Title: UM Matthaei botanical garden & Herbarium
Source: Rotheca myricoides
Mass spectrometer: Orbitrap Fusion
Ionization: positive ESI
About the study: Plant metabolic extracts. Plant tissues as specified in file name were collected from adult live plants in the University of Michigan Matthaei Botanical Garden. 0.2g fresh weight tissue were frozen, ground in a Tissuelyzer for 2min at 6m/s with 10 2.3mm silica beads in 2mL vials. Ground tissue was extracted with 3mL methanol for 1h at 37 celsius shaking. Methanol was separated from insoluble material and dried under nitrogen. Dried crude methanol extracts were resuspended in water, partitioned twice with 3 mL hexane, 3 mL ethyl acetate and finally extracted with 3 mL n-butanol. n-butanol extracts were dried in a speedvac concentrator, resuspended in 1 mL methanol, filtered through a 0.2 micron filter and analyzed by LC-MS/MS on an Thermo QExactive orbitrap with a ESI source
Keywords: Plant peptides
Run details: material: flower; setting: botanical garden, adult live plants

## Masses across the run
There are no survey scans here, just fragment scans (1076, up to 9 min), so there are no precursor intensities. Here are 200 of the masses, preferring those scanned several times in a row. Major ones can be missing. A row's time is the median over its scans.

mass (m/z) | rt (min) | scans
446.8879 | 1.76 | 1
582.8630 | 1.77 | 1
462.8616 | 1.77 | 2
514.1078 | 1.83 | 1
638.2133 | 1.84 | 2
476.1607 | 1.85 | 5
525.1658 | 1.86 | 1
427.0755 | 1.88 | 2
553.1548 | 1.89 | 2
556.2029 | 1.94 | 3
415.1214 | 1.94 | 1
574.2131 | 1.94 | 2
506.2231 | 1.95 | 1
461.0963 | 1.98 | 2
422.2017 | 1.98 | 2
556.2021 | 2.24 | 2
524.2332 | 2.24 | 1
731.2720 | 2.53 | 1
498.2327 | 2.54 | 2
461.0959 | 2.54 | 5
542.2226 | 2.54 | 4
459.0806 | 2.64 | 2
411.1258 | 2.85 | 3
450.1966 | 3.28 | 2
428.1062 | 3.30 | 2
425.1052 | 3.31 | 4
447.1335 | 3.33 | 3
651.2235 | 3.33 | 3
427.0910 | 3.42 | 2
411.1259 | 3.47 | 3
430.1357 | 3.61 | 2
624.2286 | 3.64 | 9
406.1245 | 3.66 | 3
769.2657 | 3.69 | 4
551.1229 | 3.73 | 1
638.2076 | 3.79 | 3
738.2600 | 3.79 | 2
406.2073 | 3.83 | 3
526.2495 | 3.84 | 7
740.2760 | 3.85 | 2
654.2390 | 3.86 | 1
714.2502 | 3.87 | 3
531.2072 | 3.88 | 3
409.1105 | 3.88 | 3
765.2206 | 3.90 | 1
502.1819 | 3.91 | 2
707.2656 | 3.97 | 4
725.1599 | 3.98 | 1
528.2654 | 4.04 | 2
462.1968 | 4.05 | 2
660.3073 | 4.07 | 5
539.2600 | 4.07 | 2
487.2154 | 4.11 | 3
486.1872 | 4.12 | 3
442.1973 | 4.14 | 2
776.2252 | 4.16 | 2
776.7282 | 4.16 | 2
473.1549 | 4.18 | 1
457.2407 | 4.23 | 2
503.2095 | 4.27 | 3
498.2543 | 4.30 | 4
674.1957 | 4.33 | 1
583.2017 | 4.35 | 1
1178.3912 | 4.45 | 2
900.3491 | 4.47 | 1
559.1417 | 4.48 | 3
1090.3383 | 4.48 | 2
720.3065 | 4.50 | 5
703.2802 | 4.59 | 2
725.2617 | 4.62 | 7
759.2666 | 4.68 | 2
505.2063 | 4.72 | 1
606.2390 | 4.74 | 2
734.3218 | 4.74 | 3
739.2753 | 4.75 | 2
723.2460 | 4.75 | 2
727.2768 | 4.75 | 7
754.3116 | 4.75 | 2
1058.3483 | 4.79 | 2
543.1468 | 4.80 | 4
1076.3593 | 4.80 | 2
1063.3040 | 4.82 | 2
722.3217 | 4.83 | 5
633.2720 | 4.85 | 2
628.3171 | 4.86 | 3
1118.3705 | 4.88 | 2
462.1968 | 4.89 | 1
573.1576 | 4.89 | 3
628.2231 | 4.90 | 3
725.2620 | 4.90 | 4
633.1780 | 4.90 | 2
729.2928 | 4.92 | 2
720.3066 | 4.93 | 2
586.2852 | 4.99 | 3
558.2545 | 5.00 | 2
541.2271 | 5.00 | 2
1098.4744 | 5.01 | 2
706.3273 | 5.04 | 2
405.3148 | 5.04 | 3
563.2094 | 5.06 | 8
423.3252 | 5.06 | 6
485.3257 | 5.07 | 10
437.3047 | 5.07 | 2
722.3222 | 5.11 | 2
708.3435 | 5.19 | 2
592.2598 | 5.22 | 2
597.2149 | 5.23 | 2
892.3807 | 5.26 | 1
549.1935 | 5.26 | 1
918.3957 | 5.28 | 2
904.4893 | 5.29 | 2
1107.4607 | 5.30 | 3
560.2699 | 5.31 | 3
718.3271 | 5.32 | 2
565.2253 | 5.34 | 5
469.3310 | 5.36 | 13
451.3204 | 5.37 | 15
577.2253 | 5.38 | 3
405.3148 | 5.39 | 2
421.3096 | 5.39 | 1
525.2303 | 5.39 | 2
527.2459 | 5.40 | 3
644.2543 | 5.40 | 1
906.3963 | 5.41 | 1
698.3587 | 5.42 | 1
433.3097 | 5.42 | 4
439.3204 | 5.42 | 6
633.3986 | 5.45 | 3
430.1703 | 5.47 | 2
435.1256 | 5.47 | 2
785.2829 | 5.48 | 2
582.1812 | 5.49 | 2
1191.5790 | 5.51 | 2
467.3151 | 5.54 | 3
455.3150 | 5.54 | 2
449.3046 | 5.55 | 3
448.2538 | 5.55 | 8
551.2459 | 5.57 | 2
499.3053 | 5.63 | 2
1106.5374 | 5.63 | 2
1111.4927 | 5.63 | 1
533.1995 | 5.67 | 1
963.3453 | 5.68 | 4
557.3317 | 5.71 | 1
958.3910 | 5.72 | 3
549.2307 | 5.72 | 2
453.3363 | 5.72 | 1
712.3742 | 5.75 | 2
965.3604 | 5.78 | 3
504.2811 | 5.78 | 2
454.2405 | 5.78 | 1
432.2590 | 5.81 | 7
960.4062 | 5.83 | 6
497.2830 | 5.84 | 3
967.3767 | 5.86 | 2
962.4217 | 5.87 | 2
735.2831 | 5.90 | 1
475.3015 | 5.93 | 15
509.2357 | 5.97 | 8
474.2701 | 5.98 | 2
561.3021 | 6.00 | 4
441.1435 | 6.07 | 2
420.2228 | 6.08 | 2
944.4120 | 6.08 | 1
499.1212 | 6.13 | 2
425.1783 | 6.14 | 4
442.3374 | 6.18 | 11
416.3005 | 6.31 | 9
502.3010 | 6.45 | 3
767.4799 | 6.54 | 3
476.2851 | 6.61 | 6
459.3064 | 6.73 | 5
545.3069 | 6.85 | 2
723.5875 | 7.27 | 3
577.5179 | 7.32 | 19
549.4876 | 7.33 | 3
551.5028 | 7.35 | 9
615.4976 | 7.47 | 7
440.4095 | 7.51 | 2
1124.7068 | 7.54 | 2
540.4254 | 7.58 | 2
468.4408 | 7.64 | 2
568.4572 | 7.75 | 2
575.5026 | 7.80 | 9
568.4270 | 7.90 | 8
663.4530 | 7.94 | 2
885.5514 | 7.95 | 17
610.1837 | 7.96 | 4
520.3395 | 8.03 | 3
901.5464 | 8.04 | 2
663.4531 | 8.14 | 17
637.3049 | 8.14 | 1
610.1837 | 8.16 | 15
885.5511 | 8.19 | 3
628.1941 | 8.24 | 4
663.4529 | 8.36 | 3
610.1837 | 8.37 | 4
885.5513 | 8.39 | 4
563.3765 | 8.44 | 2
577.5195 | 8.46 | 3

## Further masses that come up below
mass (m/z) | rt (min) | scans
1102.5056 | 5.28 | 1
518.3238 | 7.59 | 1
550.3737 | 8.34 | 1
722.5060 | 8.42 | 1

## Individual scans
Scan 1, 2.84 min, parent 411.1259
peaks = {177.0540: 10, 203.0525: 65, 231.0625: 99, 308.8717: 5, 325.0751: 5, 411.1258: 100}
[M+Na]+ of C17H24O10; a weak lead is Geniposide, COC(=O)C1=COC(OC2OC(CO)C(O)C(O)C2O)C2C(CO)=CCC12 or something close to it. Confidence 0.58.
Peak assignments: 177.0540 C10H9O3+; 203.0525 C6H12NaO6+; 231.0625 C11H12NaO4+ (loss of C6H12O6); 411.1258 precursor
Ranked candidates for C17H24O10 [M+Na]+: Geniposide, COC(=O)C1=COC(OC2OC(CO)C(O)C(O)C2O)C2C(CO)=CCC12 0.17; COCC1=COC(OC2OC(CO)C(O)C(O)C2O)C2C1C(=O)C1OC12C 0.04; none of these 0.79

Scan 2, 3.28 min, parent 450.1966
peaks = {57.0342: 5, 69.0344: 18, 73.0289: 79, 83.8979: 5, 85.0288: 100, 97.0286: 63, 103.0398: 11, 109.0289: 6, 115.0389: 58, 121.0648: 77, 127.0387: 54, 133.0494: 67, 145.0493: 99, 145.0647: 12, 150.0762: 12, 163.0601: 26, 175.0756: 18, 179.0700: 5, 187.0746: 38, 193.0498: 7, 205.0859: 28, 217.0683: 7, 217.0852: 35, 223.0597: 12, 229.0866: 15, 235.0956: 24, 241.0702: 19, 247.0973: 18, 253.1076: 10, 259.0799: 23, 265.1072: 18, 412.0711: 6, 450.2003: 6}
[M+NH4]+ of C19H28O11; a weak lead is OCC1OC(OCCc2ccc(O)cc2)C(OC2OCC(O)C(O)C2O)C(O)C1O or something close to it. Confidence 0.52. Likely class: Organooxygen compounds.
Peak assignments: 57.0342 C3H5O+; 69.0344 C4H5O+; 73.0289 C3H5O2+; 85.0288 C4H5O2+; 97.0286 C5H5O2+; 103.0398 C4H7O3+; 109.0289 C6H5O2+; 115.0389 C5H7O3+; 121.0648 C8H9O+; 127.0387 C6H7O3+; 133.0494 C5H9O4+; 145.0493 C6H9O4+; 145.0647 C10H9O+; 150.0762 C5H12NO4+; 163.0601 C6H11O5+; 175.0756 C11H11O2+; 179.0700 C10H11O3+; 187.0746 C12H11O2+; 193.0498 C10H9O4+; 205.0859 C12H13O3+; 217.0852 C13H13O3+; 223.0597 C11H11O5+; 229.0866 C14H13O3+; 235.0956 C13H15O4+; 241.0702 C11H13O6+; 247.0973 C14H15O4+; 253.1076 C13H17O5+ (loss of C6H15NO6); 450.2003 precursor
Ranked candidates for C19H28O11 [M+NH4]+: OCC1OC(OCCc2ccc(O)cc2)C(OC2OCC(O)C(O)C2O)C(O)C1O 0.29; OCCc1ccc(OC2OC(COC3OCC(O)C(O)C3O)C(O)C(O)C2O)cc1 0.09; Oc1ccc(CCOC2OC(COC3OCC(O)C(O)C3O)C(O)C(O)C2O)cc1 0.08; Darendoside A, OCC1OC(OCCc2ccc(O)cc2)C(OC2OCC(O)(CO)C2O)C(O)C1O 0.03; none of these 0.51

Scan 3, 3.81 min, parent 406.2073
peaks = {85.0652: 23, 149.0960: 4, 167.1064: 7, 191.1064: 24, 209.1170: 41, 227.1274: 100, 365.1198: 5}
Level 2: 12:4+3O fatty acyl hexoside | C18H28O9 | [M+NH4]+ | O=C(O)CC1CCC(=O)C1CC=CCCOC1OC(CO)C(O)C(O)C1O A positional isomer or stereoisomer could give the same spectrum.
Peak assignments: 85.0652 C5H9O+; 149.0960 C10H13O+; 167.1064 C10H15O2+; 191.1064 C12H15O2+; 209.1170 C12H17O3+ (loss of C6H15NO6); 227.1274 C12H19O4+ (loss of C6H13NO5)

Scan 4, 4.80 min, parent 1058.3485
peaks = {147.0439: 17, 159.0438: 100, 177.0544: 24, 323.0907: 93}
[2M+NH4]+ of C25H28O12; a weak lead is C=C1C(OC(=O)C=Cc2ccc(O)cc2)CC2(O)C(C=O)=COC(OC3OC(CO)C(O)C(O)C3O)C12 or something close to it. This ion alone may not settle the call. Confidence 0.51.
Peak assignments: 147.0439 C9H7O2+; 159.0438 C10H7O2+; 177.0544 C10H9O3+; 323.0907 C19H15O5+

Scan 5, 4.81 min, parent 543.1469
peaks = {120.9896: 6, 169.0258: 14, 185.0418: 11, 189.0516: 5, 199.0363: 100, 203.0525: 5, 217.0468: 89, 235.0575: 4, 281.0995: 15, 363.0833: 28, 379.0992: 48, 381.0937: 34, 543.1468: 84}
[M+Na]+ of C25H28O12; a weak lead is C=C1C(OC(=O)C=Cc2ccc(O)cc2)CC2(O)C(C=O)=COC(OC3OC(CO)C(O)C(O)C3O)C12 or something close to it. Confidence 0.52.
Peak assignments: 120.9896 C4H2NaO3+; 169.0258 C9H6NaO2+; 185.0418 C6H10NaO5+; 189.0516 C9H10NaO3+; 199.0363 C10H8NaO3+; 203.0525 C6H12NaO6+; 217.0468 C10H10NaO4+; 235.0575 C10H12NaO5+; 281.0995 C12H18NaO6+; 363.0833 C19H16NaO6+ (loss of C6H12O6); 379.0992 C16H20NaO9+ (loss of C9H8O3); 381.0937 C19H18NaO7+ (loss of C6H10O5); 543.1468 precursor
Ranked candidates for C25H28O12 [M+Na]+: C=C1C(OC(=O)C=Cc2ccc(O)cc2)CC2(O)C(C=O)=COC(OC3OC(CO)C(O)C(O)C3O)C12 0.32; O=C(C=Cc1ccc(O)cc1)OCC1=CCC2C(C(=O)O)=COC(OC3OC(CO)C(O)C(O)C3O)C12 0.06; none of these 0.62

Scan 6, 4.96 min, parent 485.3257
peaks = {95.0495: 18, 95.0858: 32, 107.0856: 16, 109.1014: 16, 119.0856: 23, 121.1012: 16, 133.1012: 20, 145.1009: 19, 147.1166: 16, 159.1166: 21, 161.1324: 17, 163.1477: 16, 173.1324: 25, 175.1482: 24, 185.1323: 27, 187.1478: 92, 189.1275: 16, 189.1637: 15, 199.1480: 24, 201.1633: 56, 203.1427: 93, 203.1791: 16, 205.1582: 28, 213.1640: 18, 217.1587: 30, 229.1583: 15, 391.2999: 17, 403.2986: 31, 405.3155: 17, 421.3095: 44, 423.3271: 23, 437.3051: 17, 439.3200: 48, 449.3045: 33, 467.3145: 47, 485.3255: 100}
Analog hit: a known compound | C=C(C)C1CCC2(C(=O)O)CCC3(C)C(CCC4C5(C)CCC(=O)C(C)(C)C5C(O)CC43C)C12 | [M+H]+ | delta +13.9793 | +O -H2. Ion C30H45O5+, neutral C30H44O5. The link is tentative.
Peak assignments: 95.0495 C6H7O+; 95.0858 C7H11+; 107.0856 C8H11+; 109.1014 C8H13+; 119.0856 C9H11+; 121.1012 C9H13+; 133.1012 C10H13+; 145.1009 C11H13+; 147.1166 C11H15+; 159.1166 C12H15+; 161.1324 C12H17+; 163.1477 C12H19+; 173.1324 C13H17+; 175.1482 C13H19+; 185.1323 C14H17+; 187.1478 C14H19+; 189.1275 C13H17O+; 189.1637 C14H21+; 199.1480 C15H19+; 201.1633 C15H21+; 203.1427 C14H19O+; 203.1791 C15H23+; 205.1582 C14H21O+; 213.1640 C16H21+; 217.1587 C15H21O+; 229.1583 C16H21O+; 403.2986 C29H39O+; 421.3095 C29H41O2+ (loss of CH2O2 + H2O); 449.3045 C30H41O3+ (loss of 2 H2O); 467.3145 C30H43O4+ (loss of H2O); 485.3255 precursor

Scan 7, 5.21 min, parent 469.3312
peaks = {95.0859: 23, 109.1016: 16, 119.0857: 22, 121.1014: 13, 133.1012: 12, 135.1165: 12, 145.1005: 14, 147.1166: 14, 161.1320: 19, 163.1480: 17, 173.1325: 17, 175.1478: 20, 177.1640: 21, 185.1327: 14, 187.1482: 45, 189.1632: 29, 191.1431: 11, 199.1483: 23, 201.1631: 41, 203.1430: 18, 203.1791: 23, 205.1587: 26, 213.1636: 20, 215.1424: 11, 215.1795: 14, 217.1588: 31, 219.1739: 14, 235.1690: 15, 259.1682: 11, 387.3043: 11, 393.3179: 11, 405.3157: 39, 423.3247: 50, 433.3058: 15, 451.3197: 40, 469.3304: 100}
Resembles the [M+H]+ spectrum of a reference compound (C=C(C)C1CCC2(C(=O)O)CCC3(C)C(CCC4C5(C)CCC(=O)C(C)(C)C5C(O)CC43C)C12, m/z 471.3469); the precursor differs by -H2. So [M+H]+ of C30H44O4. The formula is firmer than the structure.
Peak assignments: 95.0859 C7H11+; 109.1016 C8H13+; 119.0857 C9H11+; 121.1014 C9H13+; 133.1012 C10H13+; 135.1165 C10H15+; 145.1005 C11H13+; 147.1166 C11H15+; 161.1320 C12H17+; 163.1480 C12H19+; 173.1325 C13H17+; 175.1478 C13H19+; 177.1640 C13H21+; 185.1327 C14H17+; 187.1482 C14H19+; 189.1632 C14H21+; 191.1431 C13H19O+; 199.1483 C15H19+; 201.1631 C15H21+; 203.1430 C14H19O+; 203.1791 C15H23+; 205.1587 C14H21O+; 213.1636 C16H21+; 215.1424 C15H19O+; 215.1795 C16H23+; 217.1588 C15H21O+; 219.1739 C15H23O+; 387.3043 C29H39+; 405.3157 C29H41O+ (loss of CH2O2 + H2O); 451.3197 C30H43O3+ (loss of H2O); 469.3304 precursor

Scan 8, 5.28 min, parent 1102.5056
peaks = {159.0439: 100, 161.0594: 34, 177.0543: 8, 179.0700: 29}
[M+NH4]+ of C52H76O24; best candidate, uncertain: plicamycin, COC(C(=O)C(O)C(C)O)C1Cc2cc3cc(OC4CC(OC5CC(O)C(O)C(C)O5)C(O)C(C)O4)c(C)c(O)c3c(O)c2C(=O)C1OC1CC(OC2CC(OC3CC(C)(O)C(O)C(C)O3)C(O)C(C)O2)C(O)C(C)O1. Confidence 0.53.
Peak assignments: 159.0439 C10H7O2+; 161.0594 C10H9O2+; 177.0543 C10H9O3+; 179.0700 C10H11O3+
Ranked candidates for C52H76O24 [M+NH4]+: plicamycin, COC(C(=O)C(O)C(C)O)C1Cc2cc3cc(OC4CC(OC5CC(O)C(O)C(C)O5)C(O)C(C)O4)c(C)c(O)c3c(O)c2C(=O)C1OC1CC(OC2CC(OC3CC(C)(O)C(O)C(C)O3)C(O)C(C)O2)C(O)C(C)O1 0.57; Variamitsin, COC(C(=O)C(O)C(C)O)C1Cc2cc3cc(OC4CC(OC5CC(O)C(O)C(C)O5)C(O)C(C)O4)c(C)c(O)c3c(O)c2C(=O)C1OC1CC(OC2CC(OC3CC(O)C(OC)C(C)O3)C(O)C(C)O2)C(O)C(C)O1 0.04; none of these 0.39

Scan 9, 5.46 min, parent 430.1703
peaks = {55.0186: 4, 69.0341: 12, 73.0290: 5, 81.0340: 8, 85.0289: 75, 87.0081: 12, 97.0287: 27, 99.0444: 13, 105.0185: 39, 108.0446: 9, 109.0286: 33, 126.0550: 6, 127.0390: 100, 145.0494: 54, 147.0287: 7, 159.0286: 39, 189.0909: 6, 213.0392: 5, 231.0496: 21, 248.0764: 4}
[M+NH4]+ of C19H24O10; a weak lead is C=CCc1ccc(OC2OC(COC(=O)CC(=O)O)C(O)C(O)C2O)c(OC)c1 or something close to it. Confidence 0.50.
Peak assignments: 55.0186 C3H3O+; 69.0341 C4H5O+; 73.0290 C3H5O2+; 81.0340 C5H5O+; 85.0289 C4H5O2+; 87.0081 C3H3O3+; 97.0287 C5H5O2+; 99.0444 C5H7O2+; 105.0185 C3H5O4+; 109.0286 C6H5O2+; 127.0390 C6H7O3+; 145.0494 C6H9O4+; 147.0287 C5H7O5+; 159.0286 C6H7O5+; 189.0909 C12H13O2+; 213.0392 C9H9O6+; 231.0496 C9H11O7+ (loss of C10H17NO3); 248.0764 C9H14NO7+ (loss of C10H14O3)
Ranked candidates for C19H24O10 [M+NH4]+: C=CCc1ccc(OC2OC(COC(=O)CC(=O)O)C(O)C(O)C2O)c(OC)c1 0.26; none of these 0.74

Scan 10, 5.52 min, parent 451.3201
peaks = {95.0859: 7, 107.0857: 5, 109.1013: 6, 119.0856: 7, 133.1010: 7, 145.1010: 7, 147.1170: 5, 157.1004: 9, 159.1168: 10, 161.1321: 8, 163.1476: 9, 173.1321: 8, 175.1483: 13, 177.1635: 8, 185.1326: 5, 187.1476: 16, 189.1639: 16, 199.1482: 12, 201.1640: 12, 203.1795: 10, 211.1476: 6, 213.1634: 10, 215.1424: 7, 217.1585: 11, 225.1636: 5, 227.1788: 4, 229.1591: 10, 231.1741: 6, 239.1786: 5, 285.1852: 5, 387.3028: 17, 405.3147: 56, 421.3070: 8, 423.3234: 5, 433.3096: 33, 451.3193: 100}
This mass peaks at the same time as that of scan 7, and the two masses fit one molecule, C30H44O4, as [M+H]+ there and [M+H-H2O]+ here. From this scan alone: C30H42O3, seen as [M+H]+. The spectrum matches Dysolenticin B, C1(C)(C)C(=O)CCC2(C)C3CCC4(C)C(C5=CC(C=C(C)C)OC5=O)CCC4(C)C3=CCC12 (MSI level 2).
Peak assignments: 107.0857 C8H11+; 119.0856 C9H11+; 133.1010 C10H13+; 145.1010 C11H13+; 147.1170 C11H15+; 157.1004 C12H13+; 159.1168 C12H15+; 161.1321 C12H17+; 163.1476 C12H19+; 173.1321 C13H17+; 175.1483 C13H19+; 177.1635 C13H21+; 185.1326 C14H17+; 187.1476 C14H19+; 189.1639 C14H21+; 199.1482 C15H19+; 201.1640 C15H21+; 203.1795 C15H23+; 211.1476 C16H19+; 213.1634 C16H21+; 217.1585 C15H21O+; 225.1636 C17H21+; 227.1788 C17H23+; 229.1591 C16H21O+; 231.1741 C16H23O+; 239.1786 C18H23+; 405.3147 C29H41O+ (loss of CH2O2); 433.3096 C30H41O2+ (loss of H2O); 451.3193 precursor

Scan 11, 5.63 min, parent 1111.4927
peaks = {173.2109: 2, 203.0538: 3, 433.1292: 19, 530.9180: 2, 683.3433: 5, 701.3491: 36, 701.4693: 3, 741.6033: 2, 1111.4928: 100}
[M+Na]+ of C52H80O24; a weak lead is 3-GluA-28-Xyl(1-4)Rha(1-2)Ara Medicagenic acid (NMR), CC1OC(OC2C(OC(=O)C34CCC(C)(C)CC3C3=CCC5C6(C)CC(O)C(OC7OC(C(=O)O)C(O)C(O)C7O)C(C)(C(=O)O)C6CCC5(C)C3(C)CC4)OCC(O)C2O)C(O)C(O)C1OC1OCC(O)C(O)C1O or something close to it. Confidence 0.67.
Peak assignments: 433.1292 C25H21O7+; 701.3491 C36H54NaO12+; 701.4693 C34H69O14+; 1111.4928 precursor

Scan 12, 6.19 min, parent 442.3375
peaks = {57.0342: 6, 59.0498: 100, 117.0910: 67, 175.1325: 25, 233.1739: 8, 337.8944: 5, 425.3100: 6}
Likely PPG (7), CC(O)COC(C)COC(C)COC(C)COC(C)COC(C)COC(C)CO (C21H44O8, [M+NH4]+). Confidence 0.86.
Peak assignments: 57.0342 C3H5O+; 59.0498 C3H7O+; 117.0910 C6H13O2+; 175.1325 C9H19O3+; 233.1739 C12H25O4+; 425.3100 C21H45O8+ (loss of NH3)
Ranked candidates for C21H44O8 [M+NH4]+: PPG (7), CC(O)COC(C)COC(C)COC(C)COC(C)COC(C)COC(C)CO 0.86; CC(O)COCC(C)OCC(C)OCC(C)OCC(C)OCC(C)OCC(C)O 0.03; none of these 0.11

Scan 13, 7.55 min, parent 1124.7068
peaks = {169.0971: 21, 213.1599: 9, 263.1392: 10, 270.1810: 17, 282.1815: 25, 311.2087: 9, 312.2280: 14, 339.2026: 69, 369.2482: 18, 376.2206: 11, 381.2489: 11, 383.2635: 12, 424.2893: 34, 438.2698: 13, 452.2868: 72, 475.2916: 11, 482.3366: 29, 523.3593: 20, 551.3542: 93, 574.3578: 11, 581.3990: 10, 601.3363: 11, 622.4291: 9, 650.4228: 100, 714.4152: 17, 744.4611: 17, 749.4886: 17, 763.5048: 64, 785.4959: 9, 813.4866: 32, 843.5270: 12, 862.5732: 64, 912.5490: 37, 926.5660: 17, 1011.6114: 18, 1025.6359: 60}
A weak lead: PC 18:0;O, C26H52NO9P, [2M+NH4]+. This ion alone may not settle the call. Confidence 0.69.
Peak assignments: 169.0971 C8H13N2O2+; 213.1599 C11H21N2O2+; 263.1392 C14H19N2O3+; 270.1810 C13H24N3O3+; 282.1815 C14H24N3O3+; 311.2087 C13H32N2O4P+; 312.2280 C16H30N3O3+; 376.2206 C13H35N3O7P+; 381.2489 C18H37O8+; 714.4152 C28H65N3O15P+; 843.5270 C40H81N2O12P2+; 1011.6114 C47H97O18P2+ (loss of C5H11N3); 1025.6359 C51H97NO15P2+•

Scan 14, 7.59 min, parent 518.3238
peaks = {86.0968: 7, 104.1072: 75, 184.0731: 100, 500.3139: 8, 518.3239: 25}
Lipid: LPC 18:3 (C26H48NO7P, [M+H]+). Double-bond position and branching are not determined.
Peak assignments: 86.0968 C5H12N+; 104.1072 C5H14NO+; 184.0731 C5H15NO4P+; 500.3139 C26H47NO6P+ (loss of H2O); 518.3239 precursor

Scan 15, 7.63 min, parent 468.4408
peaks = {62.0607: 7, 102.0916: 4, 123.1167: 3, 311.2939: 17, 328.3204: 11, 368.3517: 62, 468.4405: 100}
Likely CCCCCCCCCCCCCCCCCC(=O)OCCN1C(C)(C)CC(O)CC1(C)C or a close isomer (C29H57NO3, [M+H]+). Confidence 0.71.
Peak assignments: 62.0607 C2H8NO+; 102.0916 C5H12NO+; 123.1167 C9H15+; 311.2939 C20H39O2+ (loss of C9H19NO); 328.3204 C20H42NO2+ (loss of C9H16O); 368.3517 C23H46NO2+ (loss of C6H12O); 468.4405 precursor

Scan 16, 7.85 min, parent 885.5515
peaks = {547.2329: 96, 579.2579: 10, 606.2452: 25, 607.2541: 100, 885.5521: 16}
[M+H]+ of C55H72N4O6; a weak lead is Pheophytin-b, C=Cc1c(C)c2cc3nc(c4c5[nH]c(cc6nc(cc1[nH]2)C(C=O)=C6CC)c(C)c5C(=O)C4C(=O)OC)C(CCC(=O)OCC=C(C)CCCC(C)CCCC(C)CCCC(C)C)C3C or something close to it. Confidence 0.67. Likely class: Tetrapyrroles and derivatives.
Peak assignments: 547.2329 C33H31N4O4+; 579.2579 C34H35N4O5+; 606.2452 C35H34N4O6+•; 607.2541 C35H35N4O6+; 885.5521 precursor

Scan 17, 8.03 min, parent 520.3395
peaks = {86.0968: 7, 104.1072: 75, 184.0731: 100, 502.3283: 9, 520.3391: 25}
Level 3: LPC 18:2 | C26H50NO7P | [M+H]+. The chain is known only by its carbons and double bonds.
Peak assignments: 86.0968 C5H12N+; 104.1072 C5H14NO+; 184.0731 C5H15NO4P+; 502.3283 C26H49NO6P+ (loss of H2O); 520.3391 precursor

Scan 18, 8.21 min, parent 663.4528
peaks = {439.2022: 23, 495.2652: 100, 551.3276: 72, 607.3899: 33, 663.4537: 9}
Neutral formula C42H63O4P ([M+H]+); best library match Tris(2,4-di-tert-butylphenyl)phosphate, SMILES CC(C)(C)c1ccc(OP(=O)(Oc2ccc(C(C)(C)C)cc2C(C)(C)C)Oc2ccc(C(C)(C)C)cc2C(C)(C)C)c(C(C)(C)C)c1.
Peak assignments: 439.2022 C26H32O4P+; 495.2652 C30H40O4P+ (loss of C12H24); 551.3276 C34H48O4P+ (loss of C8H16); 607.3899 C38H56O4P+ (loss of C4H8); 663.4537 precursor

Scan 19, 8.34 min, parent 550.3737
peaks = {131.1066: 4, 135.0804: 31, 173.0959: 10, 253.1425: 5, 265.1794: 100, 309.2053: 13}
[M+NH4]+ of C31H48O7; best candidate, uncertain: CCCCOCCOCC(O)COc1ccc(C(C)(C)c2ccc(OCC(O)COCCCC)cc2)cc1. Confidence 0.65.
Peak assignments: 131.1066 C7H15O2+; 135.0804 C9H11O+; 173.0959 C12H13O+; 253.1425 C14H21O4+; 265.1794 C16H25O3+; 309.2053 C18H29O4+
Ranked candidates for C31H48O7 [M+NH4]+: CCCCOCCOCC(O)COc1ccc(C(C)(C)c2ccc(OCC(O)COCCCC)cc2)cc1 0.65; CC(C)COCCOCC(O)COc1ccc(C(C)(C)c2ccc(OCC(O)COCC(C)C)cc2)cc1 (in silico) 0.03; none of these 0.32

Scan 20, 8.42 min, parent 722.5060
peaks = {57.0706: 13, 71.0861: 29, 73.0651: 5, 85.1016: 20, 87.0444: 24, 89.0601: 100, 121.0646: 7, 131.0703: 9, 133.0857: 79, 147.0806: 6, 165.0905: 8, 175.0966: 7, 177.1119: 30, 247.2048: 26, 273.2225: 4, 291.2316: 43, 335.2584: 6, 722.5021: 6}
[M+NH4]+ of C37H68O12; a weak lead is CCCCCCCCCc1ccc(OCCOCCOCCOCCOCCOCCOCCOCCOCCOCCOCCO)cc1 or something close to it. Confidence 0.53. Likely class: Phenol ethers.
Peak assignments: 57.0706 C4H9+; 71.0861 C5H11+; 73.0651 C4H9O+; 85.1016 C6H13+; 87.0444 C4H7O2+; 89.0601 C4H9O2+; 121.0646 C8H9O+; 131.0703 C6H11O3+; 133.0857 C6H13O3+; 147.0806 C10H11O+; 165.0905 C10H13O2+; 175.0966 C8H15O4+; 177.1119 C8H17O4+; 247.2048 C17H27O+; 291.2316 C19H31O2+; 335.2584 C21H35O3+; 722.5021 precursor
Ranked candidates for C37H68O12 [M+NH4]+: CCCCCCCCCc1ccc(OCCOCCOCCOCCOCCOCCOCCOCCOCCOCCOCCO)cc1 0.37; CCCCCCC(C)(C)c1ccc(OCCOCCOCCOCCOCCOCCOCCOCCOCCOCCOCCO)cc1 0.11; CCC(C)CCC(CC)c1ccc(OCCOCCOCCOCCOCCOCCOCCOCCOCCOCCOCCO)cc1 0.06; none of these 0.46

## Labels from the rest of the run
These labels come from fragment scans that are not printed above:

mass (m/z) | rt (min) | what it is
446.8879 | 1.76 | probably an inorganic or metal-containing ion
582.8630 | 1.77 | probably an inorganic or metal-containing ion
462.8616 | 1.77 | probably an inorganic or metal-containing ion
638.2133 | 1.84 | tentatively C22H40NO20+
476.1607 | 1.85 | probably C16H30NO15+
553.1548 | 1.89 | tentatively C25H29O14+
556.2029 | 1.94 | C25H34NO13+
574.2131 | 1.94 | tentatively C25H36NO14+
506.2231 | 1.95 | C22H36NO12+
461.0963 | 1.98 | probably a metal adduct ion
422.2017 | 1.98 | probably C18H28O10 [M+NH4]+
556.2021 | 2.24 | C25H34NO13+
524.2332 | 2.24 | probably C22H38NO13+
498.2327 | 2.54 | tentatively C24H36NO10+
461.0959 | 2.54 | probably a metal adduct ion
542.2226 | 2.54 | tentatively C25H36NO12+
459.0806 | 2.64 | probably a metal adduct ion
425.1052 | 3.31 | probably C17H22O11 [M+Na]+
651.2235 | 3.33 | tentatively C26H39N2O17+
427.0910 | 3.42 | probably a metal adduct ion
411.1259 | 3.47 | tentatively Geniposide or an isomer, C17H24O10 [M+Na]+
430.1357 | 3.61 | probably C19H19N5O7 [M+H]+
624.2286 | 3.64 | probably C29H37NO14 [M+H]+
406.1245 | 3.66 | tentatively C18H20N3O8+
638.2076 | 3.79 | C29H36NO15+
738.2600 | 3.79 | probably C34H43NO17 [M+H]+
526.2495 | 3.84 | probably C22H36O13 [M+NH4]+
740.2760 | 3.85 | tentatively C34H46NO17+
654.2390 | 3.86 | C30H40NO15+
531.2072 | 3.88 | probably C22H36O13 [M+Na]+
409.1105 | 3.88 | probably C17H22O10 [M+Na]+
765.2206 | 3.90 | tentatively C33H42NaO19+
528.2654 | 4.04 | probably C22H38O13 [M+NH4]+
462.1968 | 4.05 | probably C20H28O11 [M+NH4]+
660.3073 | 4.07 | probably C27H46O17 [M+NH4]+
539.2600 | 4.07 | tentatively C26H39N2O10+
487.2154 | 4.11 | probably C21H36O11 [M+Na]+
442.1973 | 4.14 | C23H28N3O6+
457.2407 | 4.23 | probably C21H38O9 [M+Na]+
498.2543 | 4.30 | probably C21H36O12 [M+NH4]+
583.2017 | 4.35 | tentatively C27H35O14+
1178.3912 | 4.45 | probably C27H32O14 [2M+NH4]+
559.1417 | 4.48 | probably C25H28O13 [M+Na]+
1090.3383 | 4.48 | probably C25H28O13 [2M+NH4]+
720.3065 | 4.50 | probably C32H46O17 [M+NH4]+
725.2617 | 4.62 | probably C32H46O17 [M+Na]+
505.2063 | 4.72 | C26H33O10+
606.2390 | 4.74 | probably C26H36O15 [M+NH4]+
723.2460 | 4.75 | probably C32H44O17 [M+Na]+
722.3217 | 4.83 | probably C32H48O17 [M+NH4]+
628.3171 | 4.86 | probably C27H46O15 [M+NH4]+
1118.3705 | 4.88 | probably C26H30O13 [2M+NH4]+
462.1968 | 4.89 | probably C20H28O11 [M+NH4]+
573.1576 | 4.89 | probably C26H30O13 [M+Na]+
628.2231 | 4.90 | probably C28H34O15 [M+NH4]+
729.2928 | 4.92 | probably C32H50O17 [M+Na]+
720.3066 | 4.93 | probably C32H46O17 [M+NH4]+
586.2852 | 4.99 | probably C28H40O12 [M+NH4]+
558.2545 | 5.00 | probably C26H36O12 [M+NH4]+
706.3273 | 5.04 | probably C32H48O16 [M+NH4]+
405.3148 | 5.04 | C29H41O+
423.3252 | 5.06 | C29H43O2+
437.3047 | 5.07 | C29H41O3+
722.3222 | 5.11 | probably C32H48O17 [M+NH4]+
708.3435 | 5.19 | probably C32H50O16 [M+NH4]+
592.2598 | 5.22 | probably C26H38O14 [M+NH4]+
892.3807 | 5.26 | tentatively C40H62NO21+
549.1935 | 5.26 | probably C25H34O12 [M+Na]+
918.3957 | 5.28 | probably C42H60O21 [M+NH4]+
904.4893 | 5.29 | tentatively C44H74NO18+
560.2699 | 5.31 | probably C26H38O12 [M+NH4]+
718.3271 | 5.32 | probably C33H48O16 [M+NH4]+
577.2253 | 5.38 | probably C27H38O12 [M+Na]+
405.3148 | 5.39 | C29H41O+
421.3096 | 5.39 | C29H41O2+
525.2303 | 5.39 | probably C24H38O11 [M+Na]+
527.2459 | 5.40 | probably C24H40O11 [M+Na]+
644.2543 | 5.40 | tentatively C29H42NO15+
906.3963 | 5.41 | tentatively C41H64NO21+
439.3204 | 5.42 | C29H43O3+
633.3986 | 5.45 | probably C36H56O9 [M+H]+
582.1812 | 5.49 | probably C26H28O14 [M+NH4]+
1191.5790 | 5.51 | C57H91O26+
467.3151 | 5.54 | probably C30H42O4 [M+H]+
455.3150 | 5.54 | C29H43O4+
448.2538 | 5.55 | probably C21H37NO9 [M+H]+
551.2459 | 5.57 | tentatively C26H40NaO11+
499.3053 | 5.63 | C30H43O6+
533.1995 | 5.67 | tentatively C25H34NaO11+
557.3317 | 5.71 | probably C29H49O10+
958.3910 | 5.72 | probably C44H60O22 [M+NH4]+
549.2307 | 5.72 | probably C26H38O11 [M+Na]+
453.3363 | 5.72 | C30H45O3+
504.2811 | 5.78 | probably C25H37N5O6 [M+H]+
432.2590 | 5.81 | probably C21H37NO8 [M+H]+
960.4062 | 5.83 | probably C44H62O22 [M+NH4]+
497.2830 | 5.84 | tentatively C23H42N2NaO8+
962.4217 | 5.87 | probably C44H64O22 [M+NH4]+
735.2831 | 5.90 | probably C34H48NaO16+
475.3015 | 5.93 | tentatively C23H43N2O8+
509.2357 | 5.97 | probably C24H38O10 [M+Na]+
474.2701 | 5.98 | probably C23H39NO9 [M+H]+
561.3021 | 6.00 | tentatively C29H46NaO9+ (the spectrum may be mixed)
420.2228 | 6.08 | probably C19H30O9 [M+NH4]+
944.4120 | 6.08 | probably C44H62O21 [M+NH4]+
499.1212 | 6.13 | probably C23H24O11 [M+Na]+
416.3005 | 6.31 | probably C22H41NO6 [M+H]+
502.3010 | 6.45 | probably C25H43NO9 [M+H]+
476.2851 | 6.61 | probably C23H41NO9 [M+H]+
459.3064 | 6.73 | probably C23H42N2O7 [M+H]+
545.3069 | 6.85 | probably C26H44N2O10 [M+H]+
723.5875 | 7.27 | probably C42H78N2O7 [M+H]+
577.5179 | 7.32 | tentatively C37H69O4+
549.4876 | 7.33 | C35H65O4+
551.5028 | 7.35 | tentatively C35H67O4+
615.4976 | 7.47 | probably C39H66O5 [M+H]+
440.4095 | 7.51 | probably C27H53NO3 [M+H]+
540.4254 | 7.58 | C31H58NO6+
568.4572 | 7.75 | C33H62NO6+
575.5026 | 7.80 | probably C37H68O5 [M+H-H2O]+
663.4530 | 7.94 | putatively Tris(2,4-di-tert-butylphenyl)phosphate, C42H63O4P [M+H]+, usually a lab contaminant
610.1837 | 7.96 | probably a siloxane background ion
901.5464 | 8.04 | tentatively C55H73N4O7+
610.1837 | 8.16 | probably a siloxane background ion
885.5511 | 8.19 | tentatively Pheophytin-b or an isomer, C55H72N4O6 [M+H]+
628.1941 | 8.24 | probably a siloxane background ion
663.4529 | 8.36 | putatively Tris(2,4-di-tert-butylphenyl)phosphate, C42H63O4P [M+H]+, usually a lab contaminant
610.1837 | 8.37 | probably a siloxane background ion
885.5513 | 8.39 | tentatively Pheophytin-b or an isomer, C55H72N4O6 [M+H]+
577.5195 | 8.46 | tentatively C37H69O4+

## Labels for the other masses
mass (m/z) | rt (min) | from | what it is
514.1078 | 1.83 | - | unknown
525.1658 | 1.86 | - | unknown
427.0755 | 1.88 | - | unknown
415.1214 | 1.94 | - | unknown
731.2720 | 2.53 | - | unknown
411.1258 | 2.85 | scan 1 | tentatively Geniposide or an isomer, C17H24O10 [M+Na]+
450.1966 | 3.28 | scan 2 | tentatively OCC1OC(OCCc2ccc(O)cc2)C(OC2OCC(O)C(O)C2O)C(O)C1O or an isomer, C19H28O11 [M+NH4]+
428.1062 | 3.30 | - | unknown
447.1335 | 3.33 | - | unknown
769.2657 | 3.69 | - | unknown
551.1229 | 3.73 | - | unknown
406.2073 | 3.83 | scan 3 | putatively 12:4+3O fatty acyl hexoside or an isomer, C18H28O9 [M+NH4]+
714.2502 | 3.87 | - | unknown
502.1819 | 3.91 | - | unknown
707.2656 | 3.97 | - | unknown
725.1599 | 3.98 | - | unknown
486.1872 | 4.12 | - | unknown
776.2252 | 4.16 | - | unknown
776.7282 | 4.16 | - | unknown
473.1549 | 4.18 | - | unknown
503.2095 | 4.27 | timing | probably [M+Na]+ of the molecule that gives 498.2543 (C21H36O12)
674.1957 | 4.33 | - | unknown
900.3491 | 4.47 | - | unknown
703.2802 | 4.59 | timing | probably [M+H]+ of the molecule that gives 725.2617 (C32H46O17)
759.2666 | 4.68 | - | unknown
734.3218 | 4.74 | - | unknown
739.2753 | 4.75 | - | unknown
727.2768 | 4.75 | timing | probably [M+Na]+ of the molecule that gives 722.3217 (C32H48O17)
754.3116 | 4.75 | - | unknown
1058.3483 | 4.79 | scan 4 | tentatively C=C1C(OC(=O)C=Cc2ccc(O)cc2)CC2(O)C(C=O)=COC(OC3OC(CO)C(O)C(O)C3O)C12 or an isomer, C25H28O12 [2M+NH4]+
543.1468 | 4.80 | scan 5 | tentatively C=C1C(OC(=O)C=Cc2ccc(O)cc2)CC2(O)C(C=O)=COC(OC3OC(CO)C(O)C(O)C3O)C12 or an isomer, C25H28O12 [M+Na]+
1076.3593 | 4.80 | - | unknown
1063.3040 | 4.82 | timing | probably [2M+Na]+ of the molecule that gives 543.1468 (C25H28O12)
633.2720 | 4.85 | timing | probably [M+Na]+ of the molecule that gives 628.3171 (C27H46O15)
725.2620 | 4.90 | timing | probably [M+Na]+ of the molecule that gives 720.3066 (C32H46O17)
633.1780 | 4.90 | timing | probably [M+Na]+ of the molecule that gives 628.2231 (C28H34O15)
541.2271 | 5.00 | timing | probably [M+H]+ of the molecule that gives 558.2545 (C26H36O12)
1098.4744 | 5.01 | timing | probably [2M+NH4]+ of the molecule that gives 558.2545 (C26H36O12)
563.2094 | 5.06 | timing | probably [M+Na]+ of the molecule that gives 558.2545 (C26H36O12)
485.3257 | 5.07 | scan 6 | probably C30H44O5 [M+H]+
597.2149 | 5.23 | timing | probably [M+Na]+ of the molecule that gives 592.2598 (C26H38O14)
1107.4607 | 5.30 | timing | probably [M+Na]+ of the molecule that gives 1102.5056 (tentatively plicamycin)
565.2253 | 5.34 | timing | probably [M+Na]+ of the molecule that gives 560.2699 (C26H38O12)
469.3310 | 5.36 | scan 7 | probably C30H44O4 [M+H]+
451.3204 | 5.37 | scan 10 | putatively Dysolenticin B, C30H42O3 [M+H]+
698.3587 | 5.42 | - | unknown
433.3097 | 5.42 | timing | probably [M+H-H2O]+ of the molecule that gives 451.3204 (putatively Dysolenticin B)
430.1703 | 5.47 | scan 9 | tentatively C=CCc1ccc(OC2OC(COC(=O)CC(=O)O)C(O)C(O)C2O)c(OC)c1 or an isomer, C19H24O10 [M+NH4]+
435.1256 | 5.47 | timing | probably [M+Na]+ of the molecule that gives 430.1703 (C19H24O10)
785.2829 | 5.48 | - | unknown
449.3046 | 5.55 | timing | probably [M+H-H2O]+ of the molecule that gives 467.3151 (C30H42O4)
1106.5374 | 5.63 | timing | probably [M+NH4]+ of the molecule that gives 1111.4927 (C52H80O24)
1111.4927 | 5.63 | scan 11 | tentatively 3-GluA-28-Xyl(1-4)Rha(1-2)Ara Medicagenic acid (NMR) or an isomer, C52H80O24 [M+Na]+
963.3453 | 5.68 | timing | probably [M+Na]+ of the molecule that gives 958.3910 (C44H60O22)
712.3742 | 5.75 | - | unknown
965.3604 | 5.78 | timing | probably [M+Na]+ of the molecule that gives 960.4062 (C44H62O22)
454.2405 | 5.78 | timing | probably [M+Na]+ of the molecule that gives 432.2590 (C21H37NO8)
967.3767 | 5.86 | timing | probably [M+Na]+ of the molecule that gives 962.4217 (C44H64O22)
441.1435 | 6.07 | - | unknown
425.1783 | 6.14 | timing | probably [M+Na]+ of the molecule that gives 420.2228 (C19H30O9)
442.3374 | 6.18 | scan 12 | likely PPG (7), C21H44O8 [M+NH4]+, usually a lab contaminant
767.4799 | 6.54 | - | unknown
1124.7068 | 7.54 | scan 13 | tentatively PC 18:0;O, C26H52NO9P [2M+NH4]+
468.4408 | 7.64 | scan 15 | likely CCCCCCCCCCCCCCCCCC(=O)OCCN1C(C)(C)CC(O)CC1(C)C or an isomer, C29H57NO3 [M+H]+, usually a lab contaminant
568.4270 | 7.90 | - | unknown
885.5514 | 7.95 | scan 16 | tentatively Pheophytin-b or an isomer, C55H72N4O6 [M+H]+
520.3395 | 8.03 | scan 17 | LPC 18:2, C26H50NO7P [M+H]+
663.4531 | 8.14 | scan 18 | putatively Tris(2,4-di-tert-butylphenyl)phosphate, C42H63O4P [M+H]+, usually a lab contaminant
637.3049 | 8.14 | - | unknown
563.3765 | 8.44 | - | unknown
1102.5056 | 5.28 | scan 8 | tentatively plicamycin, C52H76O24 [M+NH4]+
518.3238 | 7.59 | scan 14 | LPC 18:3, C26H48NO7P [M+H]+
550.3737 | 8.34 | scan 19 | tentatively CCCCOCCOCC(O)COc1ccc(C(C)(C)c2ccc(OCC(O)COCCCC)cc2)cc1, C31H48O7 [M+NH4]+, usually a lab contaminant
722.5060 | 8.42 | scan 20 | tentatively CCCCCCCCCc1ccc(OCCOCCOCCOCCOCCOCCOCCOCCOCCOCCOCCO)cc1 or an isomer, C37H68O12 [M+NH4]+, usually a lab contaminant

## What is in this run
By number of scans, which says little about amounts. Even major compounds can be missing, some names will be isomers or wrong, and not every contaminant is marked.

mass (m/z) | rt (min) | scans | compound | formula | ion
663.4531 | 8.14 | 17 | putatively Tris(2,4-di-tert-butylphenyl)phosphate, usually a lab contaminant | C42H63O4P | [M+H]+
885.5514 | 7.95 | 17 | tentatively Pheophytin-b or an isomer | C55H72N4O6 | [M+H]+
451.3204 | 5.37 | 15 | putatively Dysolenticin B | C30H42O3 | [M+H]+
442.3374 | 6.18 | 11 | likely PPG (7), usually a lab contaminant | C21H44O8 | [M+NH4]+
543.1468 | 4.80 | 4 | tentatively C=C1C(OC(=O)C=Cc2ccc(O)cc2)CC2(O)C(C=O)=COC(OC3OC(CO)C(O)C(O)C3O)C12 or an isomer | C25H28O12 | [M+Na]+
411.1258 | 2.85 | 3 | tentatively Geniposide or an isomer | C17H24O10 | [M+Na]+
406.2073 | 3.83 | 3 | putatively 12:4+3O fatty acyl hexoside or an isomer | C18H28O9 | [M+NH4]+
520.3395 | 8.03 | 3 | LPC 18:2 | C26H50NO7P | [M+H]+
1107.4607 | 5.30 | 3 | tentatively plicamycin | C52H76O24 | probably [M+Na]+
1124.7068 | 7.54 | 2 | tentatively PC 18:0;O | C26H52NO9P | [2M+NH4]+
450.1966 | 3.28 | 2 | tentatively OCC1OC(OCCc2ccc(O)cc2)C(OC2OCC(O)C(O)C2O)C(O)C1O or an isomer | C19H28O11 | [M+NH4]+
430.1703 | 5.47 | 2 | tentatively C=CCc1ccc(OC2OC(COC(=O)CC(=O)O)C(O)C(O)C2O)c(OC)c1 or an isomer | C19H24O10 | [M+NH4]+
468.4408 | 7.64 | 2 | likely CCCCCCCCCCCCCCCCCC(=O)OCCN1C(C)(C)CC(O)CC1(C)C or an isomer, usually a lab contaminant | C29H57NO3 | [M+H]+
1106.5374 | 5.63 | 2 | tentatively 3-GluA-28-Xyl(1-4)Rha(1-2)Ara Medicagenic acid (NMR) or an isomer | C52H80O24 | probably [M+NH4]+
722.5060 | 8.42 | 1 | tentatively CCCCCCCCCc1ccc(OCCOCCOCCOCCOCCOCCOCCOCCOCCOCCOCCO)cc1 or an isomer, usually a lab contaminant | C37H68O12 | [M+NH4]+
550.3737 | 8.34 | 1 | tentatively CCCCOCCOCC(O)COc1ccc(C(C)(C)c2ccc(OCC(O)COCCCC)cc2)cc1, usually a lab contaminant | C31H48O7 | [M+NH4]+
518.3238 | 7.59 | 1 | LPC 18:3 | C26H48NO7P | [M+H]+